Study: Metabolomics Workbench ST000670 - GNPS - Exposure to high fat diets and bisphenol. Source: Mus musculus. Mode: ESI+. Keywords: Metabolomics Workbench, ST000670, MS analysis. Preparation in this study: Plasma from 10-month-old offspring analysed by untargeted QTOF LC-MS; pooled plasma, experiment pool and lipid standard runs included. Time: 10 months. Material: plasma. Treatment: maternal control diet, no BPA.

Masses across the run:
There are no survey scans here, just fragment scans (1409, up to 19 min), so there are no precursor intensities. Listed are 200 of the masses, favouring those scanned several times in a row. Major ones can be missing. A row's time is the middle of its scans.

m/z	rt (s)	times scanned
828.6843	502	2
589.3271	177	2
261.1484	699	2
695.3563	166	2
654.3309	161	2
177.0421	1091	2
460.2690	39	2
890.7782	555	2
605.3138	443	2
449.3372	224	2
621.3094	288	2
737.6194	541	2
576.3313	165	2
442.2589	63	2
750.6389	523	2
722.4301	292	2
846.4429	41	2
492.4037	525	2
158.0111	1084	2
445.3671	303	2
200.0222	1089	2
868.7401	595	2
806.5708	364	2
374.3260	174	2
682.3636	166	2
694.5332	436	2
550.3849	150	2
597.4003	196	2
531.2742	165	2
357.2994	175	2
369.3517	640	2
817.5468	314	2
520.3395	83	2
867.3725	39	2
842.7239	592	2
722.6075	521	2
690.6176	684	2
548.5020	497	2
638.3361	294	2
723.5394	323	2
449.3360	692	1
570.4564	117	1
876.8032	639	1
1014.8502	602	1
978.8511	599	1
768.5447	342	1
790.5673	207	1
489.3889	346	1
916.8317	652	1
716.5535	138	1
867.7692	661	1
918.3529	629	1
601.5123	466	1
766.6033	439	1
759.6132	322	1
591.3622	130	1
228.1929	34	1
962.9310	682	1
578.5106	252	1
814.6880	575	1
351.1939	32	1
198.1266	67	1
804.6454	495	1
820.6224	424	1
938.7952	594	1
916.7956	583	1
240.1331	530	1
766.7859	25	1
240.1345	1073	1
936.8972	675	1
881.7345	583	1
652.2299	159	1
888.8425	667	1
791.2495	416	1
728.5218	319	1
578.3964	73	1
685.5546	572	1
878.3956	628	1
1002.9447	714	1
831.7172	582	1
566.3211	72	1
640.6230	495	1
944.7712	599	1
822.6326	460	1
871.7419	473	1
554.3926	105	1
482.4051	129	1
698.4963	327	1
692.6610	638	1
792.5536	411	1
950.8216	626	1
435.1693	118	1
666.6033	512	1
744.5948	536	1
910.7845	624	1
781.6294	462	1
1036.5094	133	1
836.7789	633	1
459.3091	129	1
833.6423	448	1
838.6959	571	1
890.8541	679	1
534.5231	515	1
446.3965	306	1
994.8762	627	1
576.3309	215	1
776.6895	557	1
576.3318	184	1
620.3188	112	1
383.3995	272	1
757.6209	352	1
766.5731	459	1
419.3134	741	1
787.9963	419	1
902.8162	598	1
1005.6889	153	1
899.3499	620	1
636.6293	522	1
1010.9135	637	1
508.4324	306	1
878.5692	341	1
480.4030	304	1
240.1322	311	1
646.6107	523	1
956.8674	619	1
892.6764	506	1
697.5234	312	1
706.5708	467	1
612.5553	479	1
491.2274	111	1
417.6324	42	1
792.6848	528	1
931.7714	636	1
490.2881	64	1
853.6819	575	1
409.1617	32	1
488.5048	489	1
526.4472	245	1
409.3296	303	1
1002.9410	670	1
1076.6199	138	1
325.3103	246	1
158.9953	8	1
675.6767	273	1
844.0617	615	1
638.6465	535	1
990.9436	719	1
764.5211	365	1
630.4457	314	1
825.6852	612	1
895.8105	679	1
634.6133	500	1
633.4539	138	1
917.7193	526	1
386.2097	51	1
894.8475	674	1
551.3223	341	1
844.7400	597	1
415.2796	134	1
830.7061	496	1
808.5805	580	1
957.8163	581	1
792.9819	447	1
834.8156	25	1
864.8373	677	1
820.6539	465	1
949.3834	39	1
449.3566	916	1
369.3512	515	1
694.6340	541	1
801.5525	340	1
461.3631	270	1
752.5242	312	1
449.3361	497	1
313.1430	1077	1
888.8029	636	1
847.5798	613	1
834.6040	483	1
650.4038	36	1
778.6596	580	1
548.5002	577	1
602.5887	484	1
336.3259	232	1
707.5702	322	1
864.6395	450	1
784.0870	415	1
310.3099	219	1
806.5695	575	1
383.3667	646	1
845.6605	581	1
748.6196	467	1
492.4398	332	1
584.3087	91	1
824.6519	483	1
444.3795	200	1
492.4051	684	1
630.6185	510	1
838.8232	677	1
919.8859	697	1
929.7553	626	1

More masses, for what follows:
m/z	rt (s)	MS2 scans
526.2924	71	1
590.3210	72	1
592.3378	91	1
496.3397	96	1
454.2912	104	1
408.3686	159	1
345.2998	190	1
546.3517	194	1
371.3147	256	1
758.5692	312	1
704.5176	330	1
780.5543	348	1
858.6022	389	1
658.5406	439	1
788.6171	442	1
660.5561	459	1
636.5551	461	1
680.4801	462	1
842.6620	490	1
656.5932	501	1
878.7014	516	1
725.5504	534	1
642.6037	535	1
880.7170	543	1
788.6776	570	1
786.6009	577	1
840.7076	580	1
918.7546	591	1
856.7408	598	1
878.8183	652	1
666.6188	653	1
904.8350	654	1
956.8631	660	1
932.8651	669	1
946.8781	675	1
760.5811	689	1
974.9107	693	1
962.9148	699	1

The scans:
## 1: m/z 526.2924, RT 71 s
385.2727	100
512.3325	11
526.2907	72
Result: lysophosphatidylethanolamine; LPE 22:6; C27H44NO7P; [M+H]+.
Peaks: 385.2727 C25H37O3+; 526.2907 C27H45NO7P+ (precursor)

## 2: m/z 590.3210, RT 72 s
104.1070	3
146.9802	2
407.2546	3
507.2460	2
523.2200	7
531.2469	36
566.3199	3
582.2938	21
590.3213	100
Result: Tentatively the lipid LPC 22:6 (C30H50NO7P, [M+Na]+).
Peaks: 104.1070 C5H14NO+; 531.2469 C27H41NaO7P+ loss of C3H9N; 590.3213 C30H50NNaO7P+ (precursor)

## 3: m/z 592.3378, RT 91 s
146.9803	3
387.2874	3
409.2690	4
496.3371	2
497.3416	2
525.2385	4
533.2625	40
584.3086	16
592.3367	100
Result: Tentatively the lipid LPC 22:5 (C30H52NO7P, [M+Na]+).
Peaks: 146.9803 C2H5NaO4P+; 533.2625 C27H43NaO7P+ loss of C3H9N; 592.3367 C30H52NNaO7P+ (precursor)

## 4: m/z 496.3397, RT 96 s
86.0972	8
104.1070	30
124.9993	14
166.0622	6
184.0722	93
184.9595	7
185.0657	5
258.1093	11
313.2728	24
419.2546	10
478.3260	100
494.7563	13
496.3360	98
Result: LPC 16:0, C24H50NO7P, [M+H]+; lysophosphatidylcholine by its class-specific fragments.
Peaks: 86.0972 C5H12N+; 104.1070 C5H14NO+; 124.9993 C2H6O4P+; 166.0622 C5H13NO3P+; 184.0722 C5H15NO4P+; 258.1093 C8H21NO6P+; 313.2728 C19H37O3+; 419.2546 C21H40O6P+; 478.3260 C24H49NO6P+ loss of H2O; 496.3360 C24H51NO7P+ (precursor)

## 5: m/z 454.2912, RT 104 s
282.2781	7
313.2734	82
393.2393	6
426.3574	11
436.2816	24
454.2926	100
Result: LPE 16:0, C21H44NO7P, [M+H]+; lysophosphatidylethanolamine by its class-specific fragments.
Peaks: 282.2781 C18H36NO+; 313.2734 C19H37O3+; 393.2393 C19H38O6P+ loss of C2H7NO; 436.2816 C21H43NO6P+ loss of H2O; 454.2926 C21H45NO7P+ (precursor)

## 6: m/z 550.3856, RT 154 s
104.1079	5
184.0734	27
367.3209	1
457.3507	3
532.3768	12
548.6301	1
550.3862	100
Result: Level 3: LPC 20:1 | C28H56NO7P | [M+H]+.
Peaks: 104.1079 C5H14NO+; 184.0734 C5H15NO4P+; 367.3209 C23H43O3+; 532.3768 C28H55NO6P+ loss of H2O; 550.3862 C28H57NO7P+ (precursor)

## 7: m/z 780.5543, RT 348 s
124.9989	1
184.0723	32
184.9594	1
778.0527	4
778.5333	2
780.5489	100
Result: [M+H]+ of PC 36:5, C44H78NO8P (rule-based lipid annotation). Sum composition; the individual chains are not resolved.
Peaks: 124.9989 C2H6O4P+; 184.0723 C5H15NO4P+; 780.5489 C44H79NO8P+ (precursor)

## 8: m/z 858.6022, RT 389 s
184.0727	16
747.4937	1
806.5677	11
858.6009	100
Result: Lipid: PC 42:8 (C50H84NO8P, [M+H]+). Only the total of carbons and double bonds is known.
Peaks: 184.0727 C5H15NO4P+; 747.4937 C43H72O8P+; 806.5677 C46H81NO8P+ loss of C4H4; 858.6009 C50H85NO8P+ (precursor)

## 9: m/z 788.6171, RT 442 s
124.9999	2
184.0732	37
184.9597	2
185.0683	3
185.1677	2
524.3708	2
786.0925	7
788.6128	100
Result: [M+H]+ of PC 36:1, C44H86NO8P (rule-based lipid annotation).
Peaks: 124.9999 C2H6O4P+; 184.0732 C5H15NO4P+; 524.3708 C26H55NO7P+; 788.6128 C44H87NO8P+ (precursor)

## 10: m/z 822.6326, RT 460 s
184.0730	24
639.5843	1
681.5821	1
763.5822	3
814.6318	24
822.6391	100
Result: ether phosphatidylcholine; PC O-40:5; C48H88NO7P; [M+H]+.
Peaks: 184.0730 C5H15NO4P+; 763.5822 C45H82NO6P+•; 822.6391 C48H89NO7P+ (precursor)

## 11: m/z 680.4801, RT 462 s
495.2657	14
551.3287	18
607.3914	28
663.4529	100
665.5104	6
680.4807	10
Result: [M+NH4]+ of C42H63O4P, probably Tris(2,4-di-tert-butylphenyl)phosphate, CC(C)(C)c1ccc(OP(=O)(Oc2ccc(C(C)(C)C)cc2C(C)(C)C)Oc2ccc(C(C)(C)C)cc2C(C)(C)C)c(C(C)(C)C)c1. Class: Organic phosphoric acids and derivatives.
Peaks: 495.2657 C30H40O4P+; 551.3287 C34H48O4P+; 607.3914 C38H56O4P+ loss of C4H11N; 663.4529 C42H64O4P+ loss of NH3; 680.4807 C42H67NO4P+ (precursor)
Chance of each structure for C42H63O4P [M+NH4]+: Tris(2,4-di-tert-butylphenyl)phosphate, CC(C)(C)c1ccc(OP(=O)(Oc2ccc(C(C)(C)C)cc2C(C)(C)C)Oc2ccc(C(C)(C)C)cc2C(C)(C)C)c(C(C)(C)C)c1, p=0.73; tris(3,5-ditert-butylphenyl) phosphate, CC(C)(C)c1cc(OP(=O)(Oc2cc(C(C)(C)C)cc(C(C)(C)C)c2)Oc2cc(C(C)(C)C)cc(C(C)(C)C)c2)cc(C(C)(C)C)c1, p=0.04; none of these, p=0.23

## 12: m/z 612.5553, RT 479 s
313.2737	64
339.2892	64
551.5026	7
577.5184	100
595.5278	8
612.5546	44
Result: The fragments point to diacylglycerol: DG 16:0_18:1, C37H70O5, [M+NH4]+. Double-bond positions are not determined.
Peaks: 313.2737 C19H37O3+; 339.2892 C21H39O3+; 551.5026 C35H67O4+ loss of C2H7NO; 577.5184 C37H69O4+ loss of H2O + NH3; 595.5278 C37H71O5+ loss of NH3; 612.5546 C37H74NO5+ (precursor)

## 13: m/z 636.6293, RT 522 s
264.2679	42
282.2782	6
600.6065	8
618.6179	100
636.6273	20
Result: The fragments point to ceramide: Cer 18:1;O2/23:0, C41H81NO3, [M+H]+.
Peaks: 264.2679 C18H34N+; 282.2782 C18H36NO+; 600.6065 C41H78NO+ loss of 2 H2O; 618.6179 C41H80NO2+ loss of H2O; 636.6273 C41H82NO3+ (precursor)

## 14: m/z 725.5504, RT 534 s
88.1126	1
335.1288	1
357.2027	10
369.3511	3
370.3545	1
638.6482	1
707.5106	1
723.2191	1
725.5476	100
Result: [M+Na]+ of C47H74O4; best candidate, uncertain: CCCCCC(O)C=CC1C(=O)C=CC1CC=CCCCC(=O)OC1CCC2(C)C(=CCC3C2CCC2(C)C(C(C)CCCC(C)C)CCC32)C1.
Peaks: 369.3511 C27H45+; 725.5476 C47H74NaO4+ (precursor)
Chance of each structure for C47H74O4 [M+Na]+: CCCCCC(O)C=CC1C(=O)C=CC1CC=CCCCC(=O)OC1CCC2(C)C(=CCC3C2CCC2(C)C(C(C)CCCC(C)C)CCC32)C1, p=0.69; none of these, p=0.31

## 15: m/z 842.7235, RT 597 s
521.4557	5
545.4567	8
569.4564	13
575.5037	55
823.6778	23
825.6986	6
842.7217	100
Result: [M+NH4]+ of TG 50:5, C53H92O6 (rule-based lipid annotation). Only the total of carbons and double bonds is known.
Peaks: 521.4557 C33H61O4+; 545.4567 C35H61O4+; 569.4564 C37H61O4+; 575.5037 C37H67O4+; 825.6986 C53H93O6+ loss of NH3; 842.7217 C53H96NO6+ (precursor)

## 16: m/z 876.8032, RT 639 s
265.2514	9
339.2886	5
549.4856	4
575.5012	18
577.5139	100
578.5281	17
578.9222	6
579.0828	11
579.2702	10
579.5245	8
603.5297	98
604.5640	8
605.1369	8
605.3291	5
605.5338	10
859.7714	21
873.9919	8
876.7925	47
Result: Lipid: TG 52:2 (C55H102O6, [M+NH4]+). Sum composition; the individual chains are not resolved.
Peaks: 265.2514 C18H33O+; 339.2886 C21H39O3+; 549.4856 C35H65O4+; 575.5012 C37H67O4+; 577.5139 C37H69O4+; 603.5297 C39H71O4+; 604.5640 C39H74NO3+; 605.5338 C38H71NO4+•; 859.7714 C55H103O6+ loss of NH3; 876.7925 C55H106NO6+ (precursor)

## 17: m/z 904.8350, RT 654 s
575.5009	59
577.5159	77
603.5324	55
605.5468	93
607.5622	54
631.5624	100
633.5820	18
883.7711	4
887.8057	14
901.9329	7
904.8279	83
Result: triacylglycerol; TG 54:2; C57H106O6; [M+NH4]+.
Peaks: 575.5009 C37H67O4+; 577.5159 C37H69O4+; 603.5324 C39H71O4+; 605.5468 C39H73O4+; 607.5622 C39H75O4+; 631.5624 C41H75O4+; 633.5820 C41H77O4+; 887.8057 C57H107O6+ loss of NH3; 904.8279 C57H110NO6+ (precursor)

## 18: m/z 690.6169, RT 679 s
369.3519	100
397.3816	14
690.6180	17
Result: [M+NH4]+ of CE 20:4, C47H76O2 (rule-based lipid annotation). The chain is known only by its carbons and double bonds.
Peaks: 369.3519 C27H45+; 397.3816 C29H49+; 690.6180 C47H80NO2+ (precursor)

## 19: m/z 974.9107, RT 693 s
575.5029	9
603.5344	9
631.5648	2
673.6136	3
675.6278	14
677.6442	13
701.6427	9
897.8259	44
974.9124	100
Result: [M+NH4]+ of TG 59:2, C62H116O6 (rule-based lipid annotation).
Peaks: 575.5029 C37H67O4+; 603.5344 C39H71O4+; 631.5648 C41H75O4+; 673.6136 C44H81O4+; 675.6278 C44H83O4+; 677.6442 C44H85O4+; 701.6427 C46H85O4+; 897.8259 C59H109O5+; 974.9124 C62H120NO6+ (precursor)

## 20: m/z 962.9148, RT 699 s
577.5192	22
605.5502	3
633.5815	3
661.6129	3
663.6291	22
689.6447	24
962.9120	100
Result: triacylglycerol; TG 58:1; C61H116O6; [M+NH4]+. Only the total of carbons and double bonds is known.
Peaks: 577.5192 C37H69O4+; 605.5502 C39H73O4+; 633.5815 C41H77O4+; 661.6129 C43H81O4+; 663.6291 C43H83O4+; 689.6447 C45H85O4+; 962.9120 C61H120NO6+ (precursor)

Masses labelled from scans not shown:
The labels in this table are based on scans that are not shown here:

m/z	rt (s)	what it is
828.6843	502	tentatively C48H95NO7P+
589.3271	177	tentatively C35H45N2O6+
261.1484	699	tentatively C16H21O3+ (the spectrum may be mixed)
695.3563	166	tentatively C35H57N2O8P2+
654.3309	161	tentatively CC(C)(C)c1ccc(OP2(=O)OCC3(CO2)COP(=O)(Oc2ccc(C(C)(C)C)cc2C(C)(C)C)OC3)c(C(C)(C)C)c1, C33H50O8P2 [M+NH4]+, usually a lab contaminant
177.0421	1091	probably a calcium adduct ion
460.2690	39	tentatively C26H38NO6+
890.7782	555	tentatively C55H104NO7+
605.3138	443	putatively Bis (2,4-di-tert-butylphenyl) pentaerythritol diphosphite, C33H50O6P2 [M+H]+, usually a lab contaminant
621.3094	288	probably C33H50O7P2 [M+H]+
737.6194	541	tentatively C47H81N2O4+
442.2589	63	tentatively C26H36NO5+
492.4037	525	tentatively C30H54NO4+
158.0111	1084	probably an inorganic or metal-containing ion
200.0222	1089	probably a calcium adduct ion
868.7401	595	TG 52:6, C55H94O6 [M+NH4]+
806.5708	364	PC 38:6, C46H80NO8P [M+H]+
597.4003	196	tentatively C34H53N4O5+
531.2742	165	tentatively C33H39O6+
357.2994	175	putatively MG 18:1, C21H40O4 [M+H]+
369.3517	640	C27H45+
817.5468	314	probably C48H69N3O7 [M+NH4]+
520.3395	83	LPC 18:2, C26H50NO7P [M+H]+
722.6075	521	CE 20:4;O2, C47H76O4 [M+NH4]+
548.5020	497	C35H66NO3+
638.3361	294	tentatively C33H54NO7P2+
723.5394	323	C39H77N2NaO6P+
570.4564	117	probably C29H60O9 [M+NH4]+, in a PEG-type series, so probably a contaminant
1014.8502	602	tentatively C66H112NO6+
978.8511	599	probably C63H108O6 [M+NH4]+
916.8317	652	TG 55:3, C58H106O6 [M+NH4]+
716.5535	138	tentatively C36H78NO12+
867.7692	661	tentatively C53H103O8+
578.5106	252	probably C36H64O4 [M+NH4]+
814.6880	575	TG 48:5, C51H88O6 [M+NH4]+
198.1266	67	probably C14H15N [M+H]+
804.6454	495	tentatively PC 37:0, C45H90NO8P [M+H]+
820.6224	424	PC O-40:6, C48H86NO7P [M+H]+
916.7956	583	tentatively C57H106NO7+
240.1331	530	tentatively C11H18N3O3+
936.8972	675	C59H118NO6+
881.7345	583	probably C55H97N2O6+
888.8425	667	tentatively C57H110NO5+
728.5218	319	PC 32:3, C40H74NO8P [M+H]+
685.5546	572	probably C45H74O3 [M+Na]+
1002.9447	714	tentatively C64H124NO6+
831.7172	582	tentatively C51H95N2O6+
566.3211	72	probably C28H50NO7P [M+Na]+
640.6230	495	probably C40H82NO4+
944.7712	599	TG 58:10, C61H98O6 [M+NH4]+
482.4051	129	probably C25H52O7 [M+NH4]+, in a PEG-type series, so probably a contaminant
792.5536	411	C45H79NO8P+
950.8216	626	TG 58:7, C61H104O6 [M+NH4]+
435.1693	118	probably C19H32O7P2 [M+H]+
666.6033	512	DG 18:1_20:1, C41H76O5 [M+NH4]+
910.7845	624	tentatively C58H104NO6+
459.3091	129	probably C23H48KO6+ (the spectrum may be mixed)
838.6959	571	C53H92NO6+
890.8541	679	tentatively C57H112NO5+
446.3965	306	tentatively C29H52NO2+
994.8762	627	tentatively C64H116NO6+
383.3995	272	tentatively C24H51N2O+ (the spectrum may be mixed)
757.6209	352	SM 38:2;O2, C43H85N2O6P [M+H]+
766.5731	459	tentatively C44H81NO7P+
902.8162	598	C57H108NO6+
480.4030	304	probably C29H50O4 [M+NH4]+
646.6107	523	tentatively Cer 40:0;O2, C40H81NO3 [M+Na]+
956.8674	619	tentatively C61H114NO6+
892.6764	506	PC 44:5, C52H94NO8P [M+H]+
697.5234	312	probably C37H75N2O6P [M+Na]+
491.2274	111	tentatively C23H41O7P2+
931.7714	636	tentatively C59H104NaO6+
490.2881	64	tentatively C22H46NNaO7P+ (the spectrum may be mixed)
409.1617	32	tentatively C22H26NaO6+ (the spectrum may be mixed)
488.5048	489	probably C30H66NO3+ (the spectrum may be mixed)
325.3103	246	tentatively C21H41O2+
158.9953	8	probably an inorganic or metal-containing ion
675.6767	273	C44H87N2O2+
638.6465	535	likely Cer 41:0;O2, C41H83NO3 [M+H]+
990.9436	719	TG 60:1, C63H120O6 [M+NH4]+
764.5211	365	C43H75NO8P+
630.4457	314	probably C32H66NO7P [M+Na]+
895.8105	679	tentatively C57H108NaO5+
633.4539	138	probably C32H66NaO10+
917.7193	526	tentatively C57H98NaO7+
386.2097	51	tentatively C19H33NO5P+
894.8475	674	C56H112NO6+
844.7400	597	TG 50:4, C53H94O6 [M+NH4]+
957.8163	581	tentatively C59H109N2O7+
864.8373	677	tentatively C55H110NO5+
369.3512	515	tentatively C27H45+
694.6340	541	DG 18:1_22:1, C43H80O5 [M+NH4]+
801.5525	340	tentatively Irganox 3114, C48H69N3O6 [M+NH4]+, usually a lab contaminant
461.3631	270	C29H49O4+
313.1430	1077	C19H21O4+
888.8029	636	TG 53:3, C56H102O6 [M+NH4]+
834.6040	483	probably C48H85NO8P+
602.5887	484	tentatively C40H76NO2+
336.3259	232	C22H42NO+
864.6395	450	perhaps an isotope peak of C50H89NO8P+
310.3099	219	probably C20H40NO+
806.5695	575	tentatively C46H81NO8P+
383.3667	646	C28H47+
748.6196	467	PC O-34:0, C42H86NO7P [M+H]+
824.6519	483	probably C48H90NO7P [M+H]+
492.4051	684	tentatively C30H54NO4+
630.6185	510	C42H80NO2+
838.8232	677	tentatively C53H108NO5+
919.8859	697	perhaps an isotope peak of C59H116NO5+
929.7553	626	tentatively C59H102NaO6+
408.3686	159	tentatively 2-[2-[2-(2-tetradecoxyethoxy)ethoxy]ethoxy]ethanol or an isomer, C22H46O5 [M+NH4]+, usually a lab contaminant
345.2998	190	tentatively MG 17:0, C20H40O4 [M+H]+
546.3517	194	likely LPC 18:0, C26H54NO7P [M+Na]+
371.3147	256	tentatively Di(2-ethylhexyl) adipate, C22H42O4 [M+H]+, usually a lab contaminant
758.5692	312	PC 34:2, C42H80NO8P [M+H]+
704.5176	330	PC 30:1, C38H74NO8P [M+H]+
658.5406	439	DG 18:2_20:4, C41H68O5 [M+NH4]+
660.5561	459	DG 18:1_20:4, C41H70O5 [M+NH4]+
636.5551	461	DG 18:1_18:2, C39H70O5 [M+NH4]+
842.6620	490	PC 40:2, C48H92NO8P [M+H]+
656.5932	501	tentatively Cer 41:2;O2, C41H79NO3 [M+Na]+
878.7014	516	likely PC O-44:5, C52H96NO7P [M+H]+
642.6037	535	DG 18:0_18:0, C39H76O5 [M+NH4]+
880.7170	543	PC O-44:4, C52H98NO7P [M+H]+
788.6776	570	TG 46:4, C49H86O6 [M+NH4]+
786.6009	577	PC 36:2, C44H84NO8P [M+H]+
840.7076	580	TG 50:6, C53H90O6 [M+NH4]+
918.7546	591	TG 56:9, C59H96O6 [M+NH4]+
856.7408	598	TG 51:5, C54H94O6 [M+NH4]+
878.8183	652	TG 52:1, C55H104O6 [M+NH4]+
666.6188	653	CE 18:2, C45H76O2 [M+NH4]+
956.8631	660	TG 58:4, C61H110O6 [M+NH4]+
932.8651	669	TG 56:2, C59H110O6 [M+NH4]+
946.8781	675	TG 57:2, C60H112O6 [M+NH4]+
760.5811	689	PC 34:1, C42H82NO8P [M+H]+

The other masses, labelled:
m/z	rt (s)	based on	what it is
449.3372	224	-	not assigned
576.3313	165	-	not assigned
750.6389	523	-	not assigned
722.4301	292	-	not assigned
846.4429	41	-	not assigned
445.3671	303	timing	probably [M+H-H2O]+ of the molecule that gives 480.4030 (C29H50O4)
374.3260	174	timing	probably [M+NH4]+ of the molecule that gives 357.2994 (putatively MG 18:1)
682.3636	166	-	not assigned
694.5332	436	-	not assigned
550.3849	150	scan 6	LPC 20:1, C28H56NO7P [M+H]+
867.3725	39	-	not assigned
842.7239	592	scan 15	TG 50:5, C53H92O6 [M+NH4]+
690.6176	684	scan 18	CE 20:4, C47H76O2 [M+NH4]+
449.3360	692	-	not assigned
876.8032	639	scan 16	TG 52:2, C55H102O6 [M+NH4]+
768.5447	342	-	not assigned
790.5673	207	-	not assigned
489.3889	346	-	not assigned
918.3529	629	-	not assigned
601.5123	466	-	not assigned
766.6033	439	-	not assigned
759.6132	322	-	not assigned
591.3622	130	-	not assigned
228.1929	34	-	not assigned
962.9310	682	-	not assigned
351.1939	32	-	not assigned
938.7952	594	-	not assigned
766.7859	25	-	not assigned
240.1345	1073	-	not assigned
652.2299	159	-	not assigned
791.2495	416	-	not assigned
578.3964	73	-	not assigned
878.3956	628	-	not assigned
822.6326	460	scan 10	PC O-40:5, C48H88NO7P [M+H]+
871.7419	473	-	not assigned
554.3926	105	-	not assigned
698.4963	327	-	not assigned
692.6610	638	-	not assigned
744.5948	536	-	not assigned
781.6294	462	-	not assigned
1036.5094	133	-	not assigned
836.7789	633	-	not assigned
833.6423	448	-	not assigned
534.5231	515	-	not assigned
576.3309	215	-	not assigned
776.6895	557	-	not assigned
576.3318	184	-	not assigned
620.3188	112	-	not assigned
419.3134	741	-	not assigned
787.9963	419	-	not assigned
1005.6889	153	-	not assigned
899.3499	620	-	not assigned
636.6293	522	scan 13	Cer 18:1;O2/23:0, C41H81NO3 [M+H]+
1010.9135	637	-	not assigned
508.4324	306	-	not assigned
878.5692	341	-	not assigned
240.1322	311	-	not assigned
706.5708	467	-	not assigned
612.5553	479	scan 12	DG 16:0_18:1, C37H70O5 [M+NH4]+
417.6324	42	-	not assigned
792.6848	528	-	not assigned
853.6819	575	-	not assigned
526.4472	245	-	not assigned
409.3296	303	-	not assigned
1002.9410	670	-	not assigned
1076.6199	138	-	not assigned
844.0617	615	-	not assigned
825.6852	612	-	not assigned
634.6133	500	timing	probably [M+H]+ of the molecule that gives 656.5932 (tentatively Cer 41:2;O2)
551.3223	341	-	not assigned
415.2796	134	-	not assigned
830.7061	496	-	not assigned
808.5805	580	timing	probably [M+Na]+ of the molecule that gives 786.6009 (PC 36:2)
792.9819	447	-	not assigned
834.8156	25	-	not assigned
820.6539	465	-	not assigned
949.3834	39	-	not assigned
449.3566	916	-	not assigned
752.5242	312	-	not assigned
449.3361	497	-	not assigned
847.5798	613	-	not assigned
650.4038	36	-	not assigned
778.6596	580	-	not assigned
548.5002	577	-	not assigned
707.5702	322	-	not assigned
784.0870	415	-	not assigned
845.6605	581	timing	probably [M+Na]+ of the molecule that gives 840.7076 (TG 50:6)
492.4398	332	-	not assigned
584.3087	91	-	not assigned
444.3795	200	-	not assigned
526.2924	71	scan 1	LPE 22:6, C27H44NO7P [M+H]+
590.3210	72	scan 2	tentatively LPC 22:6, C30H50NO7P [M+Na]+
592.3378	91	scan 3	tentatively LPC 22:5, C30H52NO7P [M+Na]+
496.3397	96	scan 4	LPC 16:0, C24H50NO7P [M+H]+
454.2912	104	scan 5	LPE 16:0, C21H44NO7P [M+H]+
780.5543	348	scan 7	PC 36:5, C44H78NO8P [M+H]+
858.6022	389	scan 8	PC 42:8, C50H84NO8P [M+H]+
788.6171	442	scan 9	PC 36:1, C44H86NO8P [M+H]+
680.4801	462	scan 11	likely Tris(2,4-di-tert-butylphenyl)phosphate, C42H63O4P [M+NH4]+, usually a lab contaminant
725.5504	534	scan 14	tentatively CCCCCC(O)C=CC1C(=O)C=CC1CC=CCCCC(=O)OC1CCC2(C)C(=CCC3C2CCC2(C)C(C(C)CCCC(C)C)CCC32)C1, C47H74O4 [M+Na]+
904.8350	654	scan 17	TG 54:2, C57H106O6 [M+NH4]+
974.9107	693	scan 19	TG 59:2, C62H116O6 [M+NH4]+
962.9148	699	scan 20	TG 58:1, C61H116O6 [M+NH4]+

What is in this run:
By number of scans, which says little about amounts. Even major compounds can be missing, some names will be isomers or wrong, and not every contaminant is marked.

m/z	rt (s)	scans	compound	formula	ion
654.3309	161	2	tentatively CC(C)(C)c1ccc(OP2(=O)OCC3(CO2)COP(=O)(Oc2ccc(C(C)(C)C)cc2C(C)(C)C)OC3)c(C(C)(C)C)c1, usually a lab contaminant	C33H50O8P2	[M+NH4]+
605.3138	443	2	putatively Bis (2,4-di-tert-butylphenyl) pentaerythritol diphosphite, usually a lab contaminant	C33H50O6P2	[M+H]+
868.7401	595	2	TG 52:6	C55H94O6	[M+NH4]+
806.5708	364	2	PC 38:6	C46H80NO8P	[M+H]+
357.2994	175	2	putatively MG 18:1	C21H40O4	[M+H]+
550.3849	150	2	LPC 20:1	C28H56NO7P	[M+H]+
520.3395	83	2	LPC 18:2	C26H50NO7P	[M+H]+
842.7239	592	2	TG 50:5	C53H92O6	[M+NH4]+
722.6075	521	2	CE 20:4;O2	C47H76O4	[M+NH4]+
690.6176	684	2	CE 20:4	C47H76O2	[M+NH4]+
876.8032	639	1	TG 52:2	C55H102O6	[M+NH4]+
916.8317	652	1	TG 55:3	C58H106O6	[M+NH4]+
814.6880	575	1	TG 48:5	C51H88O6	[M+NH4]+
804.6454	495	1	tentatively PC 37:0	C45H90NO8P	[M+H]+
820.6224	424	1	PC O-40:6	C48H86NO7P	[M+H]+
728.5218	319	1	PC 32:3	C40H74NO8P	[M+H]+
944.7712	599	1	TG 58:10	C61H98O6	[M+NH4]+
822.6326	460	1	PC O-40:5	C48H88NO7P	[M+H]+
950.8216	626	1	TG 58:7	C61H104O6	[M+NH4]+
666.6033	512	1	DG 18:1_20:1	C41H76O5	[M+NH4]+
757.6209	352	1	SM 38:2;O2	C43H85N2O6P	[M+H]+
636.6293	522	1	Cer 18:1;O2/23:0	C41H81NO3	[M+H]+
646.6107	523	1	tentatively Cer 40:0;O2	C40H81NO3	[M+Na]+
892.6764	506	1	PC 44:5	C52H94NO8P	[M+H]+
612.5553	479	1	DG 16:0_18:1	C37H70O5	[M+NH4]+
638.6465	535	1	likely Cer 41:0;O2	C41H83NO3	[M+H]+
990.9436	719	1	TG 60:1	C63H120O6	[M+NH4]+
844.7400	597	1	TG 50:4	C53H94O6	[M+NH4]+
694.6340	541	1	DG 18:1_22:1	C43H80O5	[M+NH4]+
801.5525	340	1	tentatively Irganox 3114, usually a lab contaminant	C48H69N3O6	[M+NH4]+
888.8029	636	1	TG 53:3	C56H102O6	[M+NH4]+
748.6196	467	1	PC O-34:0	C42H86NO7P	[M+H]+
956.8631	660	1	TG 58:4	C61H110O6	[M+NH4]+
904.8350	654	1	TG 54:2	C57H106O6	[M+NH4]+
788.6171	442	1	PC 36:1	C44H86NO8P	[M+H]+
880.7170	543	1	PC O-44:4	C52H98NO7P	[M+H]+
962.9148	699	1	TG 58:1	C61H116O6	[M+NH4]+
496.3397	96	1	LPC 16:0	C24H50NO7P	[M+H]+
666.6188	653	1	CE 18:2	C45H76O2	[M+NH4]+
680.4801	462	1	likely Tris(2,4-di-tert-butylphenyl)phosphate, usually a lab contaminant	C42H63O4P	[M+NH4]+
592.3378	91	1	tentatively LPC 22:5	C30H52NO7P	[M+Na]+
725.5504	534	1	tentatively CCCCCC(O)C=CC1C(=O)C=CC1CC=CCCCC(=O)OC1CCC2(C)C(=CCC3C2CCC2(C)C(C(C)CCCC(C)C)CCC32)C1	C47H74O4	[M+Na]+
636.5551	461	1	DG 18:1_18:2	C39H70O5	[M+NH4]+
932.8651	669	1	TG 56:2	C59H110O6	[M+NH4]+
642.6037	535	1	DG 18:0_18:0	C39H76O5	[M+NH4]+
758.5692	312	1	PC 34:2	C42H80NO8P	[M+H]+
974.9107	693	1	TG 59:2	C62H116O6	[M+NH4]+
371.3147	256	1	tentatively Di(2-ethylhexyl) adipate, usually a lab contaminant	C22H42O4	[M+H]+
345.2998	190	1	tentatively MG 17:0	C20H40O4	[M+H]+
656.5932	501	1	tentatively Cer 41:2;O2	C41H79NO3	[M+Na]+
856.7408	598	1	TG 51:5	C54H94O6	[M+NH4]+
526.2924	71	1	LPE 22:6	C27H44NO7P	[M+H]+
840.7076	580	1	TG 50:6	C53H90O6	[M+NH4]+
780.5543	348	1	PC 36:5	C44H78NO8P	[M+H]+
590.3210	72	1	tentatively LPC 22:6	C30H50NO7P	[M+Na]+
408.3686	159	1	tentatively 2-[2-[2-(2-tetradecoxyethoxy)ethoxy]ethoxy]ethanol or an isomer, usually a lab contaminant	C22H46O5	[M+NH4]+
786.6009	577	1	PC 36:2	C44H84NO8P	[M+H]+
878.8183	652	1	TG 52:1	C55H104O6	[M+NH4]+
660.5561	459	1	DG 18:1_20:4	C41H70O5	[M+NH4]+
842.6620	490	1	PC 40:2	C48H92NO8P	[M+H]+
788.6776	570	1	TG 46:4	C49H86O6	[M+NH4]+
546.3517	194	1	likely LPC 18:0	C26H54NO7P	[M+Na]+
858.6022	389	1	PC 42:8	C50H84NO8P	[M+H]+
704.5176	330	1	PC 30:1	C38H74NO8P	[M+H]+
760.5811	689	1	PC 34:1	C42H82NO8P	[M+H]+
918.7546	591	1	TG 56:9	C59H96O6	[M+NH4]+
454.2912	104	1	LPE 16:0	C21H44NO7P	[M+H]+
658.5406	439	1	DG 18:2_20:4	C41H68O5	[M+NH4]+
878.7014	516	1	likely PC O-44:5	C52H96NO7P	[M+H]+
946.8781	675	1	TG 57:2	C60H112O6	[M+NH4]+